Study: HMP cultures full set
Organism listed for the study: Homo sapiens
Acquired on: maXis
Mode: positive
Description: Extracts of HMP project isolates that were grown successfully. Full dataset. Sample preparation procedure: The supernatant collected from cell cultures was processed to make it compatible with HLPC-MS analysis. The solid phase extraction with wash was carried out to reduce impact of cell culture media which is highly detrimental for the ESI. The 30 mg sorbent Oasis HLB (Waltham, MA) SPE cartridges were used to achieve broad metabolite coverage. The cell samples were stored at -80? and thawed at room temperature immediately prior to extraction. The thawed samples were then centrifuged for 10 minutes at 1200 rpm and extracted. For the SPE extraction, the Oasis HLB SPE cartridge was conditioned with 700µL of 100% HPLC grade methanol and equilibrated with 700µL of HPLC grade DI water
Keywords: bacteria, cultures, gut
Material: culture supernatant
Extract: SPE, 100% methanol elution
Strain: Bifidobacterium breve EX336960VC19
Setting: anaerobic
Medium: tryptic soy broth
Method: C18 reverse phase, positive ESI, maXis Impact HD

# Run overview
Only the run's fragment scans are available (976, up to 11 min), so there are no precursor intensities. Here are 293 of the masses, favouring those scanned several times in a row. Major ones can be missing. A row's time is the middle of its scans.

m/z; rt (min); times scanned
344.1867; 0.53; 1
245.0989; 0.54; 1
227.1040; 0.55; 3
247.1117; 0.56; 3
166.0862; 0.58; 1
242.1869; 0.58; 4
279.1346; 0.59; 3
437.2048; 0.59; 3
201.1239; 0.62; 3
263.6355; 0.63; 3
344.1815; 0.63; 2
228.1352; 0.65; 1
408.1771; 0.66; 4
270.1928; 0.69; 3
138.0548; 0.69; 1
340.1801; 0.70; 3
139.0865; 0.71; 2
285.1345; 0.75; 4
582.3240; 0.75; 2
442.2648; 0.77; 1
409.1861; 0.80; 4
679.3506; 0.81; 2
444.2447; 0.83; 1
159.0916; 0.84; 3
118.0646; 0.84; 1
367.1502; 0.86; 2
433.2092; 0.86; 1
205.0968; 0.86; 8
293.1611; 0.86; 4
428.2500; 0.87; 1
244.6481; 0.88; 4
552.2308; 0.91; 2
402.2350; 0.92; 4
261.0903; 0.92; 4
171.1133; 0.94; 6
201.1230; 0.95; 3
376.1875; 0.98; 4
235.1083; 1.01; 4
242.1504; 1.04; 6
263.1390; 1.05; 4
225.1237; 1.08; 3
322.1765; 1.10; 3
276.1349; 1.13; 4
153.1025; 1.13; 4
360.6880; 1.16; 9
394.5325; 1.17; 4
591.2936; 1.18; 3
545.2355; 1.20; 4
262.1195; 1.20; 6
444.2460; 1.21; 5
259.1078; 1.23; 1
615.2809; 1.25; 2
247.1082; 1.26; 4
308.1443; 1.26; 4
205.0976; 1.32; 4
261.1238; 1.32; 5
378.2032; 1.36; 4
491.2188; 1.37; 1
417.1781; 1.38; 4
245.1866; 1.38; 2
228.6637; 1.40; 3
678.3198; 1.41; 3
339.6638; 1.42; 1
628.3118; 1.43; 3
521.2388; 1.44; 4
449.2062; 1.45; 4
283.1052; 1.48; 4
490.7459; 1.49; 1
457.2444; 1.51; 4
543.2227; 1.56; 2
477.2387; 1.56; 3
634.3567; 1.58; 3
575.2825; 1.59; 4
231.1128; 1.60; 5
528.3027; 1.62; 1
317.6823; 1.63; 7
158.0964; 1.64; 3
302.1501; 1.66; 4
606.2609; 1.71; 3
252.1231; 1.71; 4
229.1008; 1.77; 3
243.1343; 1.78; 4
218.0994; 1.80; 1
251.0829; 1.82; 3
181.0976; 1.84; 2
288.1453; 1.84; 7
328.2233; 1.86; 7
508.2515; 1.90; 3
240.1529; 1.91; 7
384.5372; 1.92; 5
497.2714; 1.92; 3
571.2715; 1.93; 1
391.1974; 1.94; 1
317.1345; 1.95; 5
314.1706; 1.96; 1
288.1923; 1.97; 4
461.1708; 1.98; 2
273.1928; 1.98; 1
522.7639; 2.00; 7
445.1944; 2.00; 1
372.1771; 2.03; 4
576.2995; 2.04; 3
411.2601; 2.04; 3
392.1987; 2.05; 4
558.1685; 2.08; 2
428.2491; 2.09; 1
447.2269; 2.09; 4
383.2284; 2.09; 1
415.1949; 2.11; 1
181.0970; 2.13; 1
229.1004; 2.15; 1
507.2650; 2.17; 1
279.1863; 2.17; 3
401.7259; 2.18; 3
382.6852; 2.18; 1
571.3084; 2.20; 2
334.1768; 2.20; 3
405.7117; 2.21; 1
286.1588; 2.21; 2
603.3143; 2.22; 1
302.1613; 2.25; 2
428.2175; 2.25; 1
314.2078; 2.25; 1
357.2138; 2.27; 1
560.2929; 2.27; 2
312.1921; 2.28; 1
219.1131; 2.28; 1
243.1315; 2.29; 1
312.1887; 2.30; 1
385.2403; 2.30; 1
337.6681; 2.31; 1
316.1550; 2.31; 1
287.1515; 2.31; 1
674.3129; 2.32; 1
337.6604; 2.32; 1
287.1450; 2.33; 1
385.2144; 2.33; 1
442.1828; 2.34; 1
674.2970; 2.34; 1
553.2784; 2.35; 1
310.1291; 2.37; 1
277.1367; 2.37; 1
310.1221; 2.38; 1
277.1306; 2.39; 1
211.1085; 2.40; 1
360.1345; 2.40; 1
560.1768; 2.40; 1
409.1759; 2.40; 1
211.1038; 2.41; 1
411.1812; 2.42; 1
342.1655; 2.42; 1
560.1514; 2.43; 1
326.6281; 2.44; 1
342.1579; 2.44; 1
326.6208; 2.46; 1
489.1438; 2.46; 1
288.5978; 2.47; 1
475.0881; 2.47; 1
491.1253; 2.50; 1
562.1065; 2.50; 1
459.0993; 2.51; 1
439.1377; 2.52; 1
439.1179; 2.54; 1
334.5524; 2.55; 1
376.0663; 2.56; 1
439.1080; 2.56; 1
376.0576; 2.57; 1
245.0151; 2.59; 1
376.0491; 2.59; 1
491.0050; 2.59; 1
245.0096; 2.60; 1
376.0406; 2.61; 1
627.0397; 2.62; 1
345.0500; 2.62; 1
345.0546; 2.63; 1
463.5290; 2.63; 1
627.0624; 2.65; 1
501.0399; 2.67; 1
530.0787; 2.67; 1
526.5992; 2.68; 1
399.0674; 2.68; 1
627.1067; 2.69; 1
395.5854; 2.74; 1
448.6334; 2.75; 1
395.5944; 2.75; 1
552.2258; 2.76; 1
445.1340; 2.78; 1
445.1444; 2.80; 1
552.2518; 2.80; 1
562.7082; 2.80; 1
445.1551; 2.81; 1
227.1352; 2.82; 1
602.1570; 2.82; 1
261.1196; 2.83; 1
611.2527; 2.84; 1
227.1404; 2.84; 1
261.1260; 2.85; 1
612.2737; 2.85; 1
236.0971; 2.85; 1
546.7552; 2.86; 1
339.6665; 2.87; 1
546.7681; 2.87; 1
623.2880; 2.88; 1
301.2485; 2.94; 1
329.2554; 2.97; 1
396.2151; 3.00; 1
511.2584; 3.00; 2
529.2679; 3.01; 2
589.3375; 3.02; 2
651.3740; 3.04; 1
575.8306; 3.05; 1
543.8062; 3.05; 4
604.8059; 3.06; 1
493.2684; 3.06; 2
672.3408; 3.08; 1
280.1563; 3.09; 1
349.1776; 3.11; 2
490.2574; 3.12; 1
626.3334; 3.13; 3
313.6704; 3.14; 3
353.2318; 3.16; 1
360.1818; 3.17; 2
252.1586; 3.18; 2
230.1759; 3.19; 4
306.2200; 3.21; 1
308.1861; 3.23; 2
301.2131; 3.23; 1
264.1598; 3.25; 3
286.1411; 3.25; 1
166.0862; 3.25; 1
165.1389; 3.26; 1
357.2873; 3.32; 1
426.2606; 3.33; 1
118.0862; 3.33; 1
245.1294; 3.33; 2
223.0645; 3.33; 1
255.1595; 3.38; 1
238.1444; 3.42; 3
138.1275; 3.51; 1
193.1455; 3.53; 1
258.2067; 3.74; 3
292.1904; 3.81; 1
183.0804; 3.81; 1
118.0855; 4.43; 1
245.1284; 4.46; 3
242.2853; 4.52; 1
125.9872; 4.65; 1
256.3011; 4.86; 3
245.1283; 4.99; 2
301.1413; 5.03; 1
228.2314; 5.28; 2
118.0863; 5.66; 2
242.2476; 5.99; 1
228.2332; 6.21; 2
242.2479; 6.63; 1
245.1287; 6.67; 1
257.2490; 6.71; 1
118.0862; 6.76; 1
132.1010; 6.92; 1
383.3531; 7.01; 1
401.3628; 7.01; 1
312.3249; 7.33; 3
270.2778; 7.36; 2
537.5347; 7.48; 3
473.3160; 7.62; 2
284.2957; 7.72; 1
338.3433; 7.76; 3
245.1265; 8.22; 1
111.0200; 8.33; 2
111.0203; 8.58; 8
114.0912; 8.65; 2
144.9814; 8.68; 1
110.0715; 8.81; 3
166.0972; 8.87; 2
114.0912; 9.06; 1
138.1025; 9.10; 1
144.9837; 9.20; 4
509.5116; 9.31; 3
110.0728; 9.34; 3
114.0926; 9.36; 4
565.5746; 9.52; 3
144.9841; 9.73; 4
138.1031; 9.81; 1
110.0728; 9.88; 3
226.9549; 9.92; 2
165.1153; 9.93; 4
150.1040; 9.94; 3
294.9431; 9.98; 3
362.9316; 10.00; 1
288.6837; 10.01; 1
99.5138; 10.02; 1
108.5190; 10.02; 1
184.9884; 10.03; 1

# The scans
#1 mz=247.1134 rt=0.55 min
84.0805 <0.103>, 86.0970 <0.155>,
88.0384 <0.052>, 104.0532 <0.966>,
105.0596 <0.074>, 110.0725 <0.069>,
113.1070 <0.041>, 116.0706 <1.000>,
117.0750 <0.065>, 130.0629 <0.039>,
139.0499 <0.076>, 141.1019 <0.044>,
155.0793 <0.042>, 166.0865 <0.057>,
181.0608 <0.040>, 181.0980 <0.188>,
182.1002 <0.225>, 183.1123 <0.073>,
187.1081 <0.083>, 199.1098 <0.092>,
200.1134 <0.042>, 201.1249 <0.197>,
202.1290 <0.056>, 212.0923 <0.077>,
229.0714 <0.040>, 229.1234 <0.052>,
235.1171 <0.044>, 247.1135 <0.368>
[M+H]+ of C10H18N2O3S; probably Methionylproline, CSCCC(N)C(=O)N1CCCC1C(=O)O or a near isomer. Estimated probability 0.72. Likely class: Carboxylic acids and derivatives.
Peaks:
  84.0805: C5H10N+
  86.0970: C5H12N+
  88.0384: C3H6NO2+
  104.0532: C4H10NS+
  113.1070: C6H13N2+
  116.0706: C5H10NO2+
  139.0499: C6H7N2O2+
  141.1019: C7H13N2O+
  166.0865: C9H12NO2+
  181.0980: C9H13N2O2+
  183.1123: C9H15N2O2+ (loss of CH4OS)
  187.1081: C8H15N2O3+ (loss of C2H4S)

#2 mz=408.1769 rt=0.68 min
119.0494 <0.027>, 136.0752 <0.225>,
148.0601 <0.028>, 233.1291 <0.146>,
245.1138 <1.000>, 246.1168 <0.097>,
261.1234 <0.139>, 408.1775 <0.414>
[M+H]+ of C19H25N3O7; probably Tyr-Pro-Glu, NC(Cc1ccc(O)cc1)C(=O)N1CCCC1C(=O)NC(CCC(=O)O)C(=O)O or a near isomer. Estimated probability 0.77.
Peaks:
  136.0752: C8H10NO+
  233.1291: C13H17N2O2+
  245.1138: C10H17N2O5+
  261.1234: C14H17N2O3+
  408.1775: C19H26N3O7+ precursor

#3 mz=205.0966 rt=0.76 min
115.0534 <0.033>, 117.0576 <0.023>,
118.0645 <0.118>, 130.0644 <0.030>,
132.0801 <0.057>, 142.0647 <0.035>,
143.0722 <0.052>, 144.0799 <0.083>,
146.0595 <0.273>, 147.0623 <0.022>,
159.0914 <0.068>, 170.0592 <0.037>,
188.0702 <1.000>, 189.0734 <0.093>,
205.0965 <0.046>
Tryptophan, C11H12N2O2, [M+H]+, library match (level 2). SMILES NC(Cc1c[nH]c2ccccc12)C(=O)O Ambiguous: O=C(O)CNCc1c[nH]c2ccccc12 fits too.
Peaks:
  115.0534: C9H7+ (loss of C2H6N2O2)
  118.0645: C8H8N+ (loss of C3H5NO2)
  130.0644: C9H8N+ (loss of C2H5NO2)
  132.0801: C9H10N+ (loss of C2H3NO2)
  142.0647: C10H8N+ (loss of CH5NO2)
  144.0799: C10H10N+ (loss of CH3NO2)
  146.0595: C9H8NO+ (loss of C2H5NO)
  159.0914: C10H11N2+ (loss of CH2O2)
  170.0592: C11H8NO+ (loss of H2O + NH3)
  188.0702: C11H10NO2+ (loss of NH3)
  205.0965: C11H13N2O2+ precursor

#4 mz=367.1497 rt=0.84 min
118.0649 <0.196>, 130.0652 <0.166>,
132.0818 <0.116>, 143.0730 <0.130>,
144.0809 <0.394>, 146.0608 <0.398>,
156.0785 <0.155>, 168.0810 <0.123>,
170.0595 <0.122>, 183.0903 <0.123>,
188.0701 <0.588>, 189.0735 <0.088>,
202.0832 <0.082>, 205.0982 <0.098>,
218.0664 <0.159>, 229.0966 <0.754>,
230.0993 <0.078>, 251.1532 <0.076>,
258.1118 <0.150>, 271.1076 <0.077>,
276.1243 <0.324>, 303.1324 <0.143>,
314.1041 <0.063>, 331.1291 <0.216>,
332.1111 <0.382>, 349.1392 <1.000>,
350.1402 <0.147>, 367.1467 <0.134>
[M+H]+ of C17H22N2O7; probably 1-beta-D-Glucopyranosyl-L-tryptophan, NC(Cc1cn(C2OC(CO)C(O)C(O)C2O)c2ccccc12)C(=O)O or a near isomer. Estimated probability 0.83.
Peaks:
  118.0649: C8H8N+
  130.0652: C9H8N+
  143.0730: C10H9N+•
  144.0809: C10H10N+
  146.0608: C9H8NO+
  168.0810: C12H10N+
  170.0595: C11H8NO+
  183.0903: C12H11N2+
  188.0701: C11H10NO2+
  218.0664: C8H12NO6+
  229.0966: C13H13N2O2+
  258.1118: C15H16NO3+
  271.1076: C15H15N2O3+
  276.1243: C15H18NO4+ (loss of C2H5NO3)
  303.1324: C16H19N2O4+ (loss of CH2O2 + H2O)
  331.1291: C17H19N2O5+ (loss of 2 H2O)
  332.1111: C17H18NO6+ (loss of H2O + NH3)
  349.1392: C17H21N2O6+ (loss of H2O)
  367.1467: C17H23N2O7+ precursor

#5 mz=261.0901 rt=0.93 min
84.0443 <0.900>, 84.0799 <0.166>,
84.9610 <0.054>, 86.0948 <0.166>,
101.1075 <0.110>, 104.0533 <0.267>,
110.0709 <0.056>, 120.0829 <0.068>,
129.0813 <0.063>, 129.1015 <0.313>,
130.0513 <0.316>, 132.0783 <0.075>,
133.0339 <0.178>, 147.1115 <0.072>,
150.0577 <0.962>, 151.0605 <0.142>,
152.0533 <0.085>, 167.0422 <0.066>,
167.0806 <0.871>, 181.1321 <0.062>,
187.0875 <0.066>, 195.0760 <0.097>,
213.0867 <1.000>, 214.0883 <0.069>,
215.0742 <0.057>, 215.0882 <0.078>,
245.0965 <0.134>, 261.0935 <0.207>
Level 3: C10H16N2O4S | [M+H]+ | PyroGlu-Met or isomer | CSCCC(NC(=O)C1CCC(=O)N1)C(=O)O.
Peaks:
  84.0443: C4H6NO+
  84.0799: C5H10N+
  104.0533: C4H10NS+
  120.0829: C5H14NS+
  129.1015: C6H13N2O+
  130.0513: C8H6N2+•
  150.0577: C5H12NO2S+
  152.0533: C8H10NS+
  167.0806: C8H11N2O2+ (loss of C2H6O2S)
  195.0760: C9H11N2O3+
  213.0867: C9H13N2O4+ (loss of CH4S)

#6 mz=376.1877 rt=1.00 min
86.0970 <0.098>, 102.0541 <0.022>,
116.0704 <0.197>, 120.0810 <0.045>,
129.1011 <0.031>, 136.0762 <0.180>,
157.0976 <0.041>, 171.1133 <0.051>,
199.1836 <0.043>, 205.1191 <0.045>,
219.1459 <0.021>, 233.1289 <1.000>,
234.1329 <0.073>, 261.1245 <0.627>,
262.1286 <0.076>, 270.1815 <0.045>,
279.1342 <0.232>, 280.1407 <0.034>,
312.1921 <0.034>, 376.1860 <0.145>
[M+H]+ of C19H25N3O5; probably Pro-Tyr-Pro, O=C(NC(Cc1ccc(O)cc1)C(=O)N1CCCC1C(=O)O)C1CCCN1 or a near isomer. Estimated probability 0.73.
Peaks:
  86.0970: C5H12N+
  116.0704: C5H10NO2+
  120.0810: C8H10N+
  136.0762: C8H10NO+
  157.0976: C7H13N2O2+
  171.1133: C8H15N2O2+
  205.1191: C8H17N2O4+
  233.1289: C13H17N2O2+
  261.1245: C14H17N2O3+
  279.1342: C14H19N2O4+ (loss of C5H7NO)
  376.1860: C19H26N3O5+ precursor

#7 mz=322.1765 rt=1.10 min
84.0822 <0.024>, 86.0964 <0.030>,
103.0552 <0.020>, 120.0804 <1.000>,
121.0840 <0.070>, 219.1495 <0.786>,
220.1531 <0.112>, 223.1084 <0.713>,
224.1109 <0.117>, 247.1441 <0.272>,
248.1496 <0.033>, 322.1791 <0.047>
[M+H]+ of C16H23N3O4; probably Val-Phe-Gly, CC(C)C(N)C(=O)NC(Cc1ccccc1)C(=O)NCC(=O)O or a near isomer. Estimated probability 0.79. Likely class: Polypeptides.
Peaks:
  120.0804: C8H10N+
  219.1495: C13H19N2O+
  223.1084: C11H15N2O3+ (loss of C5H9NO)
  247.1441: C14H19N2O2+ (loss of C2H5NO2)

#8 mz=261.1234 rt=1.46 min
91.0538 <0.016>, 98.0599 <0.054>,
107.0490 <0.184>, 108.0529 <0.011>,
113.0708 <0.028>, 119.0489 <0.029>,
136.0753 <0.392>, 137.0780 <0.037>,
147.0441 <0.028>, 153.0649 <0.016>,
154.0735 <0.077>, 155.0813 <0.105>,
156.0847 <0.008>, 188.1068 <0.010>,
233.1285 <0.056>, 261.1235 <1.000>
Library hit: cyclo(tyrosyl-prolyl); C14H16N2O3; [M+H]+; O=C1C(Cc2ccc(O)cc2)N=C(O)C2CCCN12.
Peaks:
  91.0538: C7H7+ benzyl/tropylium
  98.0599: C5H8NO+
  107.0490: C7H7O+ hydroxybenzyl
  113.0708: C5H9N2O+
  119.0489: C8H7O+
  136.0753: C8H10NO+ tyrosine immonium
  147.0441: C9H7O2+
  153.0649: C7H9N2O2+
  154.0735: C7H10N2O2+•
  155.0813: C7H11N2O2+
  188.1068: C12H14NO+ (loss of C2H3NO2)
  233.1285: C13H17N2O2+ (loss of CO)
  261.1235: C14H17N2O3+ precursor

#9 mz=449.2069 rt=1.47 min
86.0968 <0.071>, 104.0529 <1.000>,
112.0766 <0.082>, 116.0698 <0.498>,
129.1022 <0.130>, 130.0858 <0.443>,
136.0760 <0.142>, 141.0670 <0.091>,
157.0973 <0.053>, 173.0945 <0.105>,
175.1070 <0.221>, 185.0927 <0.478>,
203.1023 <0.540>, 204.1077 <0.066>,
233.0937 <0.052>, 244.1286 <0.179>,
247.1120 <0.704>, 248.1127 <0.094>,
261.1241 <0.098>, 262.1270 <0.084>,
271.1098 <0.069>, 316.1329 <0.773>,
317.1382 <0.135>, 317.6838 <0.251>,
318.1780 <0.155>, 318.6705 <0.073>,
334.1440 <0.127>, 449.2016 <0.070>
[M+H]+ of C18H32N4O7S; probably CSCCC(NC(=O)C(NC(=O)C(N)C(C)O)C(C)O)C(=O)N1CCCC1C(=O)O or a near isomer. Estimated probability 0.76.
Peaks:
  86.0968: C5H12N+
  104.0529: C4H10NS+
  112.0766: C6H10NO+
  116.0698: C5H10NO2+
  129.1022: C6H13N2O+
  130.0858: C6H12NO2+
  136.0760: C8H10NO+
  157.0973: C7H13N2O2+
  175.1070: C7H15N2O3+
  185.0927: C8H13N2O3+
  203.1023: C8H15N2O4+
  244.1286: C10H18N3O4+
  247.1120: C10H19N2O3S+
  261.1241: C11H21N2O3S+
  271.1098: C12H19N2O3S+
  449.2016: C18H33N4O7S+ precursor

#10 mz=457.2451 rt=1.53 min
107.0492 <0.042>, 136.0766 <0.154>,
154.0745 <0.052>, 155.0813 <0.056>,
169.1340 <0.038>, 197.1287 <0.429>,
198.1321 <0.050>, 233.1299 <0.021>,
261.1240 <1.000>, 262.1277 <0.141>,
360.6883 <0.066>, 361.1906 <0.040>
[M+H]+ of C24H32N4O5; a weak lead is Mabetailiamide, CC(C)C1NC(=O)C2CCCN2C(=O)C(Cc2ccc(O)cc2)NC(=O)C2CCCN2C1=O or something close to it. Estimated probability 0.60.
Peaks:
  107.0492: C7H7O+
  155.0813: C7H11N2O2+
  197.1287: C10H17N2O2+
  261.1240: C14H17N2O3+

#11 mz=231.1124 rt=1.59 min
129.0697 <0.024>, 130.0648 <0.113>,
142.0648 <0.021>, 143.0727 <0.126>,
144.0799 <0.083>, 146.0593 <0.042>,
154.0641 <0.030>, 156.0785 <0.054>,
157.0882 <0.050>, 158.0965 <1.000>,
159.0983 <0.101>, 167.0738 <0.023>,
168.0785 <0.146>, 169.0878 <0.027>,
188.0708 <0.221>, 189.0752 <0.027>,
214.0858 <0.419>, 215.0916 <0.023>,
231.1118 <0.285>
[M+H]+ of Tetrahydroharman-3-carboxylic acid (C13H14N2O2); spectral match. CC1NC(C(=O)O)Cc2c1[nH]c1ccccc21.
Peaks:
  130.0648: C9H8N+ indolylmethyl (quinolinium)
  143.0727: C10H9N+•
  144.0799: C10H10N+ (loss of C3H5NO2)
  146.0593: C9H8NO+ (loss of C4H7NO)
  154.0641: C11H8N+ (loss of C2H7NO2)
  158.0965: C11H12N+ (loss of C2H3NO2)
  188.0708: C11H10NO2+ (loss of C2H5N)
  214.0858: C13H12NO2+ (loss of NH3)
  231.1118: C13H15N2O2+ precursor

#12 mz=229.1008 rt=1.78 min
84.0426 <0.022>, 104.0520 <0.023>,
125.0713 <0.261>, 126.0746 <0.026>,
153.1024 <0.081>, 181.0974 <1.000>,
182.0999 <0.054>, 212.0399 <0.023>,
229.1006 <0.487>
[M+H]+ of C10H16N2O2S; a weak lead is cyclo(methionylpropyl), CSCCC1NC(=O)C2CCCN2C1=O or something close to it. Estimated probability 0.60.
Peaks:
  125.0713: C6H9N2O+
  153.1024: C8H13N2O+ (loss of C2H4OS)
  181.0974: C9H13N2O2+ (loss of CH4S)
  229.1006: C10H17N2O2S+ precursor

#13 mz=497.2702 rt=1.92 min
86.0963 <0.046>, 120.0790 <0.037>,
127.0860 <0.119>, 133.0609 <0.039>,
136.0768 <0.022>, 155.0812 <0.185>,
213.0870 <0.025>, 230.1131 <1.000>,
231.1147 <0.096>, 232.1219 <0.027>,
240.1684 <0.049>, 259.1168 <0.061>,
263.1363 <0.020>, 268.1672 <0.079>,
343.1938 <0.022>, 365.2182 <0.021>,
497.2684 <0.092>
[M+H]+ of C22H36N6O7; a weak lead is CCC(C)C(NC(=O)C1CCCN1C(=O)CN)C(=O)N1CCCC1C(=O)NC(CC(N)=O)C(=O)O or something close to it. Estimated probability 0.52. Likely class: Polypeptides.
Peaks:
  86.0963: C5H12N+
  127.0860: C6H11N2O+
  155.0812: C7H11N2O2+
  230.1131: C9H16N3O4+
  497.2684: C22H37N6O7+ precursor

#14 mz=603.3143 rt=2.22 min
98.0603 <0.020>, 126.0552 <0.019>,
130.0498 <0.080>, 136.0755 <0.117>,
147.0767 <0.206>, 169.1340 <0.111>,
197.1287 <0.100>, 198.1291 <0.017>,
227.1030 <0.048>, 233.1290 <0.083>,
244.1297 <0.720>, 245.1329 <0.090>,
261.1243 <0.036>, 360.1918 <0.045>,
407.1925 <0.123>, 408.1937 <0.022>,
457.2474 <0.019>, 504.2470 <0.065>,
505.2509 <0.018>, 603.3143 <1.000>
[M+H]+ of C29H42N6O8; probably CC(C)C(N)C(=O)N1CCCC1C(=O)NC(Cc1ccc(O)cc1)C(=O)N1CCCC1C(=O)NC(CCC(N)=O)C(=O)O or a near isomer. Estimated probability 0.78.
Peaks:
  130.0498: C5H8NO3+
  136.0755: C8H10NO+
  147.0767: C5H11N2O3+
  169.1340: C9H17N2O+
  197.1287: C10H17N2O2+
  233.1290: C13H17N2O2+
  261.1243: C14H17N2O3+
  360.1918: C19H26N3O4+
  603.3143: C29H43N6O8+ precursor

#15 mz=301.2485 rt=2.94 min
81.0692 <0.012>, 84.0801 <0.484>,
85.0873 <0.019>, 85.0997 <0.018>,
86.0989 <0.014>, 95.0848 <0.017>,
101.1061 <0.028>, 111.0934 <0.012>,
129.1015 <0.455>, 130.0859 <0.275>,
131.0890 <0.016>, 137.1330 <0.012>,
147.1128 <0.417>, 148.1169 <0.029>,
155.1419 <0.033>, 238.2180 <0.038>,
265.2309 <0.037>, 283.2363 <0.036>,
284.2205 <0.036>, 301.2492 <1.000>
Tentatively Lys-C10:0, CCCCCCCCCC(=O)NC(CCCCN)C(=O)O (C16H32N2O3, [M+H]+). Estimated probability 0.64. Likely class: Carboxylic acids and derivatives.
Structure candidates for C16H32N2O3 [M+H]+, most likely first:
  0.64 Lys-C10:0, CCCCCCCCCC(=O)NC(CCCCN)C(=O)O
  0.36 none of these
Peaks:
  84.0801: C5H10N+
  101.1061: C5H13N2+
  129.1015: C6H13N2O+
  130.0859: C6H12NO2+
  147.1128: C6H15N2O2+
  155.1419: C10H19O+
  283.2363: C16H31N2O2+ (loss of H2O)
  284.2205: C16H30NO3+ (loss of NH3)
  301.2492: C16H33N2O3+ precursor

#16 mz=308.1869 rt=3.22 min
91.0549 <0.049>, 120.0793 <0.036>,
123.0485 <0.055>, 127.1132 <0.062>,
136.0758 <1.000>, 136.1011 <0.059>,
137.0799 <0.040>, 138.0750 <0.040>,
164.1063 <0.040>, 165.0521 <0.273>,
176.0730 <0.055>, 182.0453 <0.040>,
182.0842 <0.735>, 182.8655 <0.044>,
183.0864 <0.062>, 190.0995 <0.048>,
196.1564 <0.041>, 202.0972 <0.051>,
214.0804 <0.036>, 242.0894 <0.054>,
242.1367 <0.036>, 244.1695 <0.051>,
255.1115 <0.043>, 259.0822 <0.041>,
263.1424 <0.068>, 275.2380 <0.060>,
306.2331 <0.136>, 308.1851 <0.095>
[M+H]+ of C17H25NO4; probably Tyr-C8:0, CCCCCCCC(=O)NC(Cc1ccc(O)cc1)C(=O)O or a near isomer. Much of the strong signal is not assigned to this ion.

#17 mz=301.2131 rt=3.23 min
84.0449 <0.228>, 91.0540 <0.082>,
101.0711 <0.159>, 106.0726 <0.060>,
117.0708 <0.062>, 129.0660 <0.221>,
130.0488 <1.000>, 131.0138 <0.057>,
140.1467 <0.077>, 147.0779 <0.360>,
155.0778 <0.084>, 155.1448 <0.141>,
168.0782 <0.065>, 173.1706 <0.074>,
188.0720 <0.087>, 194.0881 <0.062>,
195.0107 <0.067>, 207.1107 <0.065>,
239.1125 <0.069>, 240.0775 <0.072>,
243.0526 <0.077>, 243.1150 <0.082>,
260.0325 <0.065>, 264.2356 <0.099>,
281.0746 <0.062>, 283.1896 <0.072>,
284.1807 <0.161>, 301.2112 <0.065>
[M+H]+ of C15H28N2O4; a weak lead is Gln-C10:0, CCCCCCCCCC(=O)NC(CCC(N)=O)C(=O)O or something close to it. Estimated probability 0.58. Likely class: Carboxylic acids and derivatives.
Structure candidates for C15H28N2O4 [M+H]+, most likely first:
  0.31 Gln-C10:0, CCCCCCCCCC(=O)NC(CCC(N)=O)C(=O)O
  0.69 none of these
Peaks:
  84.0449: C4H6NO+
  91.0540: C7H7+
  101.0711: C4H9N2O+
  129.0660: C5H9N2O2+
  130.0488: C5H8NO3+
  301.2112: C15H29N2O4+ precursor

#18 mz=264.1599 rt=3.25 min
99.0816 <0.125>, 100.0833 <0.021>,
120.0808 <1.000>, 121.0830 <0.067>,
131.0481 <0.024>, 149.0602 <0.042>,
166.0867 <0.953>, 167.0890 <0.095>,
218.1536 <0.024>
[M+H]+, C15H21NO3, c1cccc(CC(NC(=O)CCCCC)C(=O)O)c1, Phe-C6:0 [level 2].
Peaks:
  120.0808: C8H10N+ phenylalanine immonium
  131.0481: C9H7O+
  149.0602: C9H9O2+
  166.0867: C9H12NO2+ (loss of C6H10O)
  218.1536: C14H20NO+ (loss of CH2O2)

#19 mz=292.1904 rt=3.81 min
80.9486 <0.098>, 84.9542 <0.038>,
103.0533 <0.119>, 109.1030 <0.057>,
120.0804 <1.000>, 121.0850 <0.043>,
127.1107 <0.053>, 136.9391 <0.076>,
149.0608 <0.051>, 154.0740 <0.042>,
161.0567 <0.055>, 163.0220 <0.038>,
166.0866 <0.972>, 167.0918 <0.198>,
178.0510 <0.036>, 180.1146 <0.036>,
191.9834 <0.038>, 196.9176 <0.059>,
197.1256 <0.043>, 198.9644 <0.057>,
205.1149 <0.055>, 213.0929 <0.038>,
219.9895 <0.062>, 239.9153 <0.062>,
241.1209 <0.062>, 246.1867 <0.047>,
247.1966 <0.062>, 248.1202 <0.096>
[M+H]+ of C17H25NO3; a weak lead is Phe-C8:0, CCCCCCCC(=O)NC(Cc1ccccc1)C(=O)O or something close to it. This scan alone may not settle the call. Estimated probability 0.67.
Structure candidates for C17H25NO3 [M+H]+, most likely first:
  0.47 Phe-C8:0, CCCCCCCC(=O)NC(Cc1ccccc1)C(=O)O
  0.53 none of these
Peaks:
  103.0533: C8H7+
  120.0804: C8H10N+
  127.1107: C8H15O+
  166.0866: C9H12NO2+

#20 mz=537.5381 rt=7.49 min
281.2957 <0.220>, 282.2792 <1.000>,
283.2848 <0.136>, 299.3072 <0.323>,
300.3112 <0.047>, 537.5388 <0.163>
[M+H]+ of C34H68N2O2; a weak lead is N-[2-(hexadecanoylamino)ethyl]hexadecanamide, CCCCCCCCCCCCCCCC(=O)NCCNC(=O)CCCCCCCCCCCCCCC or something close to it. Estimated probability 0.68.
Peaks:
  281.2957: C18H37N2+
  282.2792: C18H36NO+
  537.5388: C34H69N2O2+ precursor

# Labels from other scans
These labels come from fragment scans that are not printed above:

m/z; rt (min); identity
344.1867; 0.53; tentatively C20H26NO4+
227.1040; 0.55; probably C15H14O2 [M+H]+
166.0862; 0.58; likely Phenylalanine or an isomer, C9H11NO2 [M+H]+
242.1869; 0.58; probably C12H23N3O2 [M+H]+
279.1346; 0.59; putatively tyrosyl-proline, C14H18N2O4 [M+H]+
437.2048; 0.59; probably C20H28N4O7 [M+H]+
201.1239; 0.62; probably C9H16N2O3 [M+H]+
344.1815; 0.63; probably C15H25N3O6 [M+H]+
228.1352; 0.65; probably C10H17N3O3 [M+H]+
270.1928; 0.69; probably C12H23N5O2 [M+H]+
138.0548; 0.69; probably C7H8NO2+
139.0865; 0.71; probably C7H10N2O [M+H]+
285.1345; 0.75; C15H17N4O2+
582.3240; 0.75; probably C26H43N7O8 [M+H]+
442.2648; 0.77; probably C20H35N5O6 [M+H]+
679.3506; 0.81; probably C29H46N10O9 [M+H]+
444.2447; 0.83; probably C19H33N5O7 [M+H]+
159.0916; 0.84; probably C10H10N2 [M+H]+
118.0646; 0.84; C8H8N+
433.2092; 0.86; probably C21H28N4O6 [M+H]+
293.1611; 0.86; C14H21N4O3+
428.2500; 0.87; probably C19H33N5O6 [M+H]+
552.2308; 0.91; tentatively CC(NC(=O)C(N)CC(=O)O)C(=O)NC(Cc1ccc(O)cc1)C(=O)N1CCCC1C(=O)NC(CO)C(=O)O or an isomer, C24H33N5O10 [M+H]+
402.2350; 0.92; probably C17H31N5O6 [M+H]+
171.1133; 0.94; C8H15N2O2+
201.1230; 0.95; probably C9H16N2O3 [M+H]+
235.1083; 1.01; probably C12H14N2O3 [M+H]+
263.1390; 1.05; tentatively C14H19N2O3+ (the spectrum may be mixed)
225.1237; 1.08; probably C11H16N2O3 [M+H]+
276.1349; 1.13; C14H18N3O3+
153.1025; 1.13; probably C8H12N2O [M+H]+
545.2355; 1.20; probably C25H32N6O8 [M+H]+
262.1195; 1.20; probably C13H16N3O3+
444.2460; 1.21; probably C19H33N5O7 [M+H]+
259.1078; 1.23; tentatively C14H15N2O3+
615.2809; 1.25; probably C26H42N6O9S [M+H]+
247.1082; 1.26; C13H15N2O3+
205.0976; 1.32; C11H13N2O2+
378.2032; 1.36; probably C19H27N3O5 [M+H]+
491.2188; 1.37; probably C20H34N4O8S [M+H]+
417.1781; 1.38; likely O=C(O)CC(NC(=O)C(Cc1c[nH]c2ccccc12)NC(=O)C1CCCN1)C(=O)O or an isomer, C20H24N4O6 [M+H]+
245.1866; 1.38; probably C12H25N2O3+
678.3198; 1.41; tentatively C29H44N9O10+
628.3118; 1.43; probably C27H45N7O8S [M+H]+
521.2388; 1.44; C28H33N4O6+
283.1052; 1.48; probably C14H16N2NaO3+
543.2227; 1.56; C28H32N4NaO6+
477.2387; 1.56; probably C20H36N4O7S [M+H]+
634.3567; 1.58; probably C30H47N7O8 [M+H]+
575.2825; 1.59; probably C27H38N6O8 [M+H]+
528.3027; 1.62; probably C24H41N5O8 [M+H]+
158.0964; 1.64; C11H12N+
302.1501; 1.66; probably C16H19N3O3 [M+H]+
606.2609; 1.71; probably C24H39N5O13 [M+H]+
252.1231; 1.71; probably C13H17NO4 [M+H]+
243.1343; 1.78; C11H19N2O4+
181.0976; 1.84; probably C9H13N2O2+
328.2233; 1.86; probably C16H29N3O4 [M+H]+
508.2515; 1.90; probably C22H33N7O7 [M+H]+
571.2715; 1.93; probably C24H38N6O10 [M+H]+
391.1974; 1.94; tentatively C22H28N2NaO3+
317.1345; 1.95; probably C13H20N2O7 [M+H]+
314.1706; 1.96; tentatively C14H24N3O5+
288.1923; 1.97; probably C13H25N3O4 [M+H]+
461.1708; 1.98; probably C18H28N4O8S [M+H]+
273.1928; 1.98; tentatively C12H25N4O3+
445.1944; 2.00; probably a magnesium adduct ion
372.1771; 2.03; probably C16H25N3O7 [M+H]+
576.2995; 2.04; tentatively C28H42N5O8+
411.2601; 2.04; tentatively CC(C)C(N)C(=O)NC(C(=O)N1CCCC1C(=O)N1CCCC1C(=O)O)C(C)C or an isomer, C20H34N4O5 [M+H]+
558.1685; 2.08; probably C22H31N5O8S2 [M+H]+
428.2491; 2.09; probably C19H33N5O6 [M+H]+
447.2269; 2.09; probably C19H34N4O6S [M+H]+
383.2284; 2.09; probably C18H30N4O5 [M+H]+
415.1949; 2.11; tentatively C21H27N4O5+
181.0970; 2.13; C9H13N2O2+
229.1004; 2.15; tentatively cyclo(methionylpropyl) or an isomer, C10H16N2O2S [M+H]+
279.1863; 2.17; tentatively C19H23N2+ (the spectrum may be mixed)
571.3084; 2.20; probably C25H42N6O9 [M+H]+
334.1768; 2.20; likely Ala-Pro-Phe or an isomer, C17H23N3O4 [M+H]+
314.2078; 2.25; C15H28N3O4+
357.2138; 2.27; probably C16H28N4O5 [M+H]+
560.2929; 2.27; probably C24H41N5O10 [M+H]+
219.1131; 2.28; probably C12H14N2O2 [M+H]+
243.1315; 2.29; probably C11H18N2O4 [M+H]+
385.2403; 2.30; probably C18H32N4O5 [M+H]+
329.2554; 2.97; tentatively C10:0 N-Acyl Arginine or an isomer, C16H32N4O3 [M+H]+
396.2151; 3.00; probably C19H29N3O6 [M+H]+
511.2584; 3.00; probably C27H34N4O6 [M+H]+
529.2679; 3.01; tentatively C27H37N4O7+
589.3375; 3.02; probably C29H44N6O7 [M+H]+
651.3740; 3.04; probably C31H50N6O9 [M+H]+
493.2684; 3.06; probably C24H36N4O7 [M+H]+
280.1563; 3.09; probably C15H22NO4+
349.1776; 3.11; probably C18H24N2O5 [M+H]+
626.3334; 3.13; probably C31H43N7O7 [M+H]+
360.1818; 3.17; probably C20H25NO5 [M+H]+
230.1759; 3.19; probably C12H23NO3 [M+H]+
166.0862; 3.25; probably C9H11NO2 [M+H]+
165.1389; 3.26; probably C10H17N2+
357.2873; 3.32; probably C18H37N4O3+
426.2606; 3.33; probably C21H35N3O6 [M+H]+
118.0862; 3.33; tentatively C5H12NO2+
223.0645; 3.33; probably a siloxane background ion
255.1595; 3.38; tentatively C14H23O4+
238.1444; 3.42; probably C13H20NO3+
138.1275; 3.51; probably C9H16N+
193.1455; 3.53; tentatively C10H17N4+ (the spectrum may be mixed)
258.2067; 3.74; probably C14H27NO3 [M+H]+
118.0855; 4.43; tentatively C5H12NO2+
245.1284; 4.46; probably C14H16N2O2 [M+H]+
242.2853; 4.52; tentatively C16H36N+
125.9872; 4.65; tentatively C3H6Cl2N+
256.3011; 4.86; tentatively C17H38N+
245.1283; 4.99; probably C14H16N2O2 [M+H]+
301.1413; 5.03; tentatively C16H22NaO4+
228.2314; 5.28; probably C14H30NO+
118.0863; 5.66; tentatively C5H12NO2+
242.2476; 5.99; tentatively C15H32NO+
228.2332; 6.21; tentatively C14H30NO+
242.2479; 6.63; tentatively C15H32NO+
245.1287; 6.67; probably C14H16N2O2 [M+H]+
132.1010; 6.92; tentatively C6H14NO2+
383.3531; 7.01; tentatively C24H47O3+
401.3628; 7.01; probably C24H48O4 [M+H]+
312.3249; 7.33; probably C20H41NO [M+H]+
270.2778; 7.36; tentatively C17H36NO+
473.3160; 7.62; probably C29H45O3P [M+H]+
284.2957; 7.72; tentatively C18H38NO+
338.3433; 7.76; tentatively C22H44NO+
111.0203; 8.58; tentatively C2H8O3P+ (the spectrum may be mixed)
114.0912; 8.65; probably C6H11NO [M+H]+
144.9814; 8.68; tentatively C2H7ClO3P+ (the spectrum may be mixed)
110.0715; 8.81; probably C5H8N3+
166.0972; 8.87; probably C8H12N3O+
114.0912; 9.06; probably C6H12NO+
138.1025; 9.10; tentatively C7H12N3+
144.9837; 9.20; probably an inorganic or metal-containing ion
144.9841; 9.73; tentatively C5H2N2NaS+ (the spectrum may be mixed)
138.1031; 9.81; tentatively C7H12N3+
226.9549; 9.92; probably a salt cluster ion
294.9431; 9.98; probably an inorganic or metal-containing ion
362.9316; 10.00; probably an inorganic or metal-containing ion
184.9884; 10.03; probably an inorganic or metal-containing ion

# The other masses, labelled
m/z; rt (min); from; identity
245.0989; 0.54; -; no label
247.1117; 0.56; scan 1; likely Methionylproline or an isomer, C10H18N2O3S [M+H]+
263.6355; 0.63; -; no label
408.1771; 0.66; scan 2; likely Tyr-Pro-Glu or an isomer, C19H25N3O7 [M+H]+
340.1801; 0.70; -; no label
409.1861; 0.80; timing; probably [2M+H]+ of the molecule that gives 205.0968 (putatively Tryptophan or an isomer)
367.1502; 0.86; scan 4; likely 1-beta-D-Glucopyranosyl-L-tryptophan or an isomer, C17H22N2O7 [M+H]+
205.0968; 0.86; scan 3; putatively Tryptophan or an isomer, C11H12N2O2 [M+H]+
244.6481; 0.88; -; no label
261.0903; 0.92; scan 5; tentatively PyroGlu-Met or an isomer, C10H16N2O4S [M+H]+
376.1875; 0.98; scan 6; likely Pro-Tyr-Pro or an isomer, C19H25N3O5 [M+H]+
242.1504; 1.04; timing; probably [M+NH4]+ of the molecule that gives 225.1237 (C11H16N2O3)
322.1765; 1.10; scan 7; likely Val-Phe-Gly or an isomer, C16H23N3O4 [M+H]+
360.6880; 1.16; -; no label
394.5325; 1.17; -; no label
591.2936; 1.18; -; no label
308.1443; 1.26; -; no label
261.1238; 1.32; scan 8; putatively cyclo(tyrosyl-prolyl), C14H16N2O3 [M+H]+
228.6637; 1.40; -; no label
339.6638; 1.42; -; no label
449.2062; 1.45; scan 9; likely CSCCC(NC(=O)C(NC(=O)C(N)C(C)O)C(C)O)C(=O)N1CCCC1C(=O)O or an isomer, C18H32N4O7S [M+H]+
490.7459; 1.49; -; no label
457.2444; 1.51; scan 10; tentatively Mabetailiamide or an isomer, C24H32N4O5 [M+H]+
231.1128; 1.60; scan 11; putatively Tetrahydroharman-3-carboxylic acid, C13H14N2O2 [M+H]+
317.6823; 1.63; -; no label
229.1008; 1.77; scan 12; tentatively cyclo(methionylpropyl) or an isomer, C10H16N2O2S [M+H]+
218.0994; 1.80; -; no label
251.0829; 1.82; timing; probably [M+Na]+ of the molecule that gives 229.1008 (tentatively cyclo(methionylpropyl) or an isomer)
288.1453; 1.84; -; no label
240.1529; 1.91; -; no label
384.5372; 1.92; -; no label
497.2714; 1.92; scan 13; tentatively CCC(C)C(NC(=O)C1CCCN1C(=O)CN)C(=O)N1CCCC1C(=O)NC(CC(N)=O)C(=O)O or an isomer, C22H36N6O7 [M+H]+
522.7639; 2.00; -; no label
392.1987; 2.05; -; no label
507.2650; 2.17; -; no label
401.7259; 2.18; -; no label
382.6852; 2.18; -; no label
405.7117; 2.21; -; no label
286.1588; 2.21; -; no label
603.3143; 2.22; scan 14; likely CC(C)C(N)C(=O)N1CCCC1C(=O)NC(Cc1ccc(O)cc1)C(=O)N1CCCC1C(=O)NC(CCC(N)=O)C(=O)O or an isomer, C29H42N6O8 [M+H]+
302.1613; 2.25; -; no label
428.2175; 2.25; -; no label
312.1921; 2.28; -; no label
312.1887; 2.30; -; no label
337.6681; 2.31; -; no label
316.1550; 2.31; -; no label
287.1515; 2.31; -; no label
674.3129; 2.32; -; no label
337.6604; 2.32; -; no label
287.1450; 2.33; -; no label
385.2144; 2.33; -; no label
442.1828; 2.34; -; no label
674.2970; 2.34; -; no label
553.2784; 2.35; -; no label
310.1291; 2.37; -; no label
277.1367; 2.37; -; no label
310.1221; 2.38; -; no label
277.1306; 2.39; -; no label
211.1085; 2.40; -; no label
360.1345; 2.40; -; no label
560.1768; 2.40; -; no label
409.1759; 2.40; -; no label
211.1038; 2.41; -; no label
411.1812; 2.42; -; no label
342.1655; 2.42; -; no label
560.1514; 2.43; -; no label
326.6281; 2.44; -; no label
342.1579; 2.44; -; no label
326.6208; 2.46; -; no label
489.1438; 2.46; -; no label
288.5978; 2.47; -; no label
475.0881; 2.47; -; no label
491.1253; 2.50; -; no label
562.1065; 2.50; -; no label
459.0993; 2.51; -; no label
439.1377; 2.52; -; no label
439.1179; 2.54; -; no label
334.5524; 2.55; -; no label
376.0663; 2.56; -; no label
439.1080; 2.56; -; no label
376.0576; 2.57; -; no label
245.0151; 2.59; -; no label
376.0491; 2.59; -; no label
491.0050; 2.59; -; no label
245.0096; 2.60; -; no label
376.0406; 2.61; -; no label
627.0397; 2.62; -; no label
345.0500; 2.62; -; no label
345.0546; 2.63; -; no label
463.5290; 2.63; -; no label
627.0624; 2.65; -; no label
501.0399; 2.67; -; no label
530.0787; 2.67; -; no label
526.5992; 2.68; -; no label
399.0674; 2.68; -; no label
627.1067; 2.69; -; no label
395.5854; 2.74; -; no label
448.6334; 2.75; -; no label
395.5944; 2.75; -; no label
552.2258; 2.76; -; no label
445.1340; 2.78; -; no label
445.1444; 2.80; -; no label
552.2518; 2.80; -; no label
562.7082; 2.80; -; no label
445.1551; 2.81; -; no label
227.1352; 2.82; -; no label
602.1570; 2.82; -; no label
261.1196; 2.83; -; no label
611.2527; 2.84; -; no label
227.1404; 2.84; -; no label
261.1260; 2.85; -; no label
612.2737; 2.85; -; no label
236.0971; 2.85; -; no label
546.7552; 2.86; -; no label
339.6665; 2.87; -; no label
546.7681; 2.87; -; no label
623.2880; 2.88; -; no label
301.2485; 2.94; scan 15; tentatively Lys-C10:0, C16H32N2O3 [M+H]+
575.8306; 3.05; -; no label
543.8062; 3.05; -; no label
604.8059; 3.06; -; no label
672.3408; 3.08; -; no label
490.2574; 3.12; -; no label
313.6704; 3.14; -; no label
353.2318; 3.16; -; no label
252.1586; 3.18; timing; probably [M+Na]+ of the molecule that gives 230.1759 (C12H23NO3)
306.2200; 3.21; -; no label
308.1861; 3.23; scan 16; likely Tyr-C8:0 or an isomer, C17H25NO4 [M+H]+ (the spectrum may be mixed)
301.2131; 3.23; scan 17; tentatively Gln-C10:0 or an isomer, C15H28N2O4 [M+H]+
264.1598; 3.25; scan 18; putatively Phe-C6:0, C15H21NO3 [M+H]+
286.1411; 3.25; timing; probably [M+Na]+ of the molecule that gives 264.1598 (putatively Phe-C6:0)
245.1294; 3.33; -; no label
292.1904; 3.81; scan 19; tentatively Phe-C8:0 or an isomer, C17H25NO3 [M+H]+
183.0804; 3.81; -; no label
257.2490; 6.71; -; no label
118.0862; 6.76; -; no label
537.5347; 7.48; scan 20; tentatively N-[2-(hexadecanoylamino)ethyl]hexadecanamide or an isomer, C34H68N2O2 [M+H]+, usually a lab contaminant
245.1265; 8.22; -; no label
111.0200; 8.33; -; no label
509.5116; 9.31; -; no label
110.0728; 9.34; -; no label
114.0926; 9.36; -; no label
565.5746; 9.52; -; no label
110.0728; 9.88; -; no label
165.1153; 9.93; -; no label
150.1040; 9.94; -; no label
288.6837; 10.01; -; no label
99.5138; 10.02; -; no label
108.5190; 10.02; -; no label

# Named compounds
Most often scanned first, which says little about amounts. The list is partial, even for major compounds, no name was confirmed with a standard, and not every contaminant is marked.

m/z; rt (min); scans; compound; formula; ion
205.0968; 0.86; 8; putatively Tryptophan or an isomer; C11H12N2O2; [M+H]+
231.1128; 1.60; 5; putatively Tetrahydroharman-3-carboxylic acid; C13H14N2O2; [M+H]+
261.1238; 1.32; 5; putatively cyclo(tyrosyl-prolyl); C14H16N2O3; [M+H]+
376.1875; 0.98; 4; likely Pro-Tyr-Pro or an isomer; C19H25N3O5; [M+H]+
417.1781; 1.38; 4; likely O=C(O)CC(NC(=O)C(Cc1c[nH]c2ccccc12)NC(=O)C1CCCN1)C(=O)O or an isomer; C20H24N4O6; [M+H]+
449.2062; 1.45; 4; likely CSCCC(NC(=O)C(NC(=O)C(N)C(C)O)C(C)O)C(=O)N1CCCC1C(=O)O or an isomer; C18H32N4O7S; [M+H]+
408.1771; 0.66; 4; likely Tyr-Pro-Glu or an isomer; C19H25N3O7; [M+H]+
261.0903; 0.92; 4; tentatively PyroGlu-Met or an isomer; C10H16N2O4S; [M+H]+
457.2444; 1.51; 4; tentatively Mabetailiamide or an isomer; C24H32N4O5; [M+H]+
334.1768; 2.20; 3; likely Ala-Pro-Phe or an isomer; C17H23N3O4; [M+H]+
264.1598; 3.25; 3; putatively Phe-C6:0; C15H21NO3; [M+H]+
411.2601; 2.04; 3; tentatively CC(C)C(N)C(=O)NC(C(=O)N1CCCC1C(=O)N1CCCC1C(=O)O)C(C)C or an isomer; C20H34N4O5; [M+H]+
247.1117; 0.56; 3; likely Methionylproline or an isomer; C10H18N2O3S; [M+H]+
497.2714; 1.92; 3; tentatively CCC(C)C(NC(=O)C1CCCN1C(=O)CN)C(=O)N1CCCC1C(=O)NC(CC(N)=O)C(=O)O or an isomer; C22H36N6O7; [M+H]+
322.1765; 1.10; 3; likely Val-Phe-Gly or an isomer; C16H23N3O4; [M+H]+
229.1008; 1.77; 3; tentatively cyclo(methionylpropyl) or an isomer; C10H16N2O2S; [M+H]+
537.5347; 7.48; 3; tentatively N-[2-(hexadecanoylamino)ethyl]hexadecanamide or an isomer, usually a lab contaminant; C34H68N2O2; [M+H]+
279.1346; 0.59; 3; putatively tyrosyl-proline; C14H18N2O4; [M+H]+
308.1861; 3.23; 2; likely Tyr-C8:0 or an isomer (the spectrum may be mixed); C17H25NO4; [M+H]+
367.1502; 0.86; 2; likely 1-beta-D-Glucopyranosyl-L-tryptophan or an isomer; C17H22N2O7; [M+H]+
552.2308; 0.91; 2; tentatively CC(NC(=O)C(N)CC(=O)O)C(=O)NC(Cc1ccc(O)cc1)C(=O)N1CCCC1C(=O)NC(CO)C(=O)O or an isomer; C24H33N5O10; [M+H]+
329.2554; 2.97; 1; tentatively C10:0 N-Acyl Arginine or an isomer; C16H32N4O3; [M+H]+
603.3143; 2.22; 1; likely CC(C)C(N)C(=O)N1CCCC1C(=O)NC(Cc1ccc(O)cc1)C(=O)N1CCCC1C(=O)NC(CCC(N)=O)C(=O)O or an isomer; C29H42N6O8; [M+H]+
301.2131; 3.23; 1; tentatively Gln-C10:0 or an isomer; C15H28N2O4; [M+H]+
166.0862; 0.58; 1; likely Phenylalanine or an isomer; C9H11NO2; [M+H]+
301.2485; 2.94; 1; tentatively Lys-C10:0; C16H32N2O3; [M+H]+
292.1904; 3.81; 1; tentatively Phe-C8:0 or an isomer; C17H25NO3; [M+H]+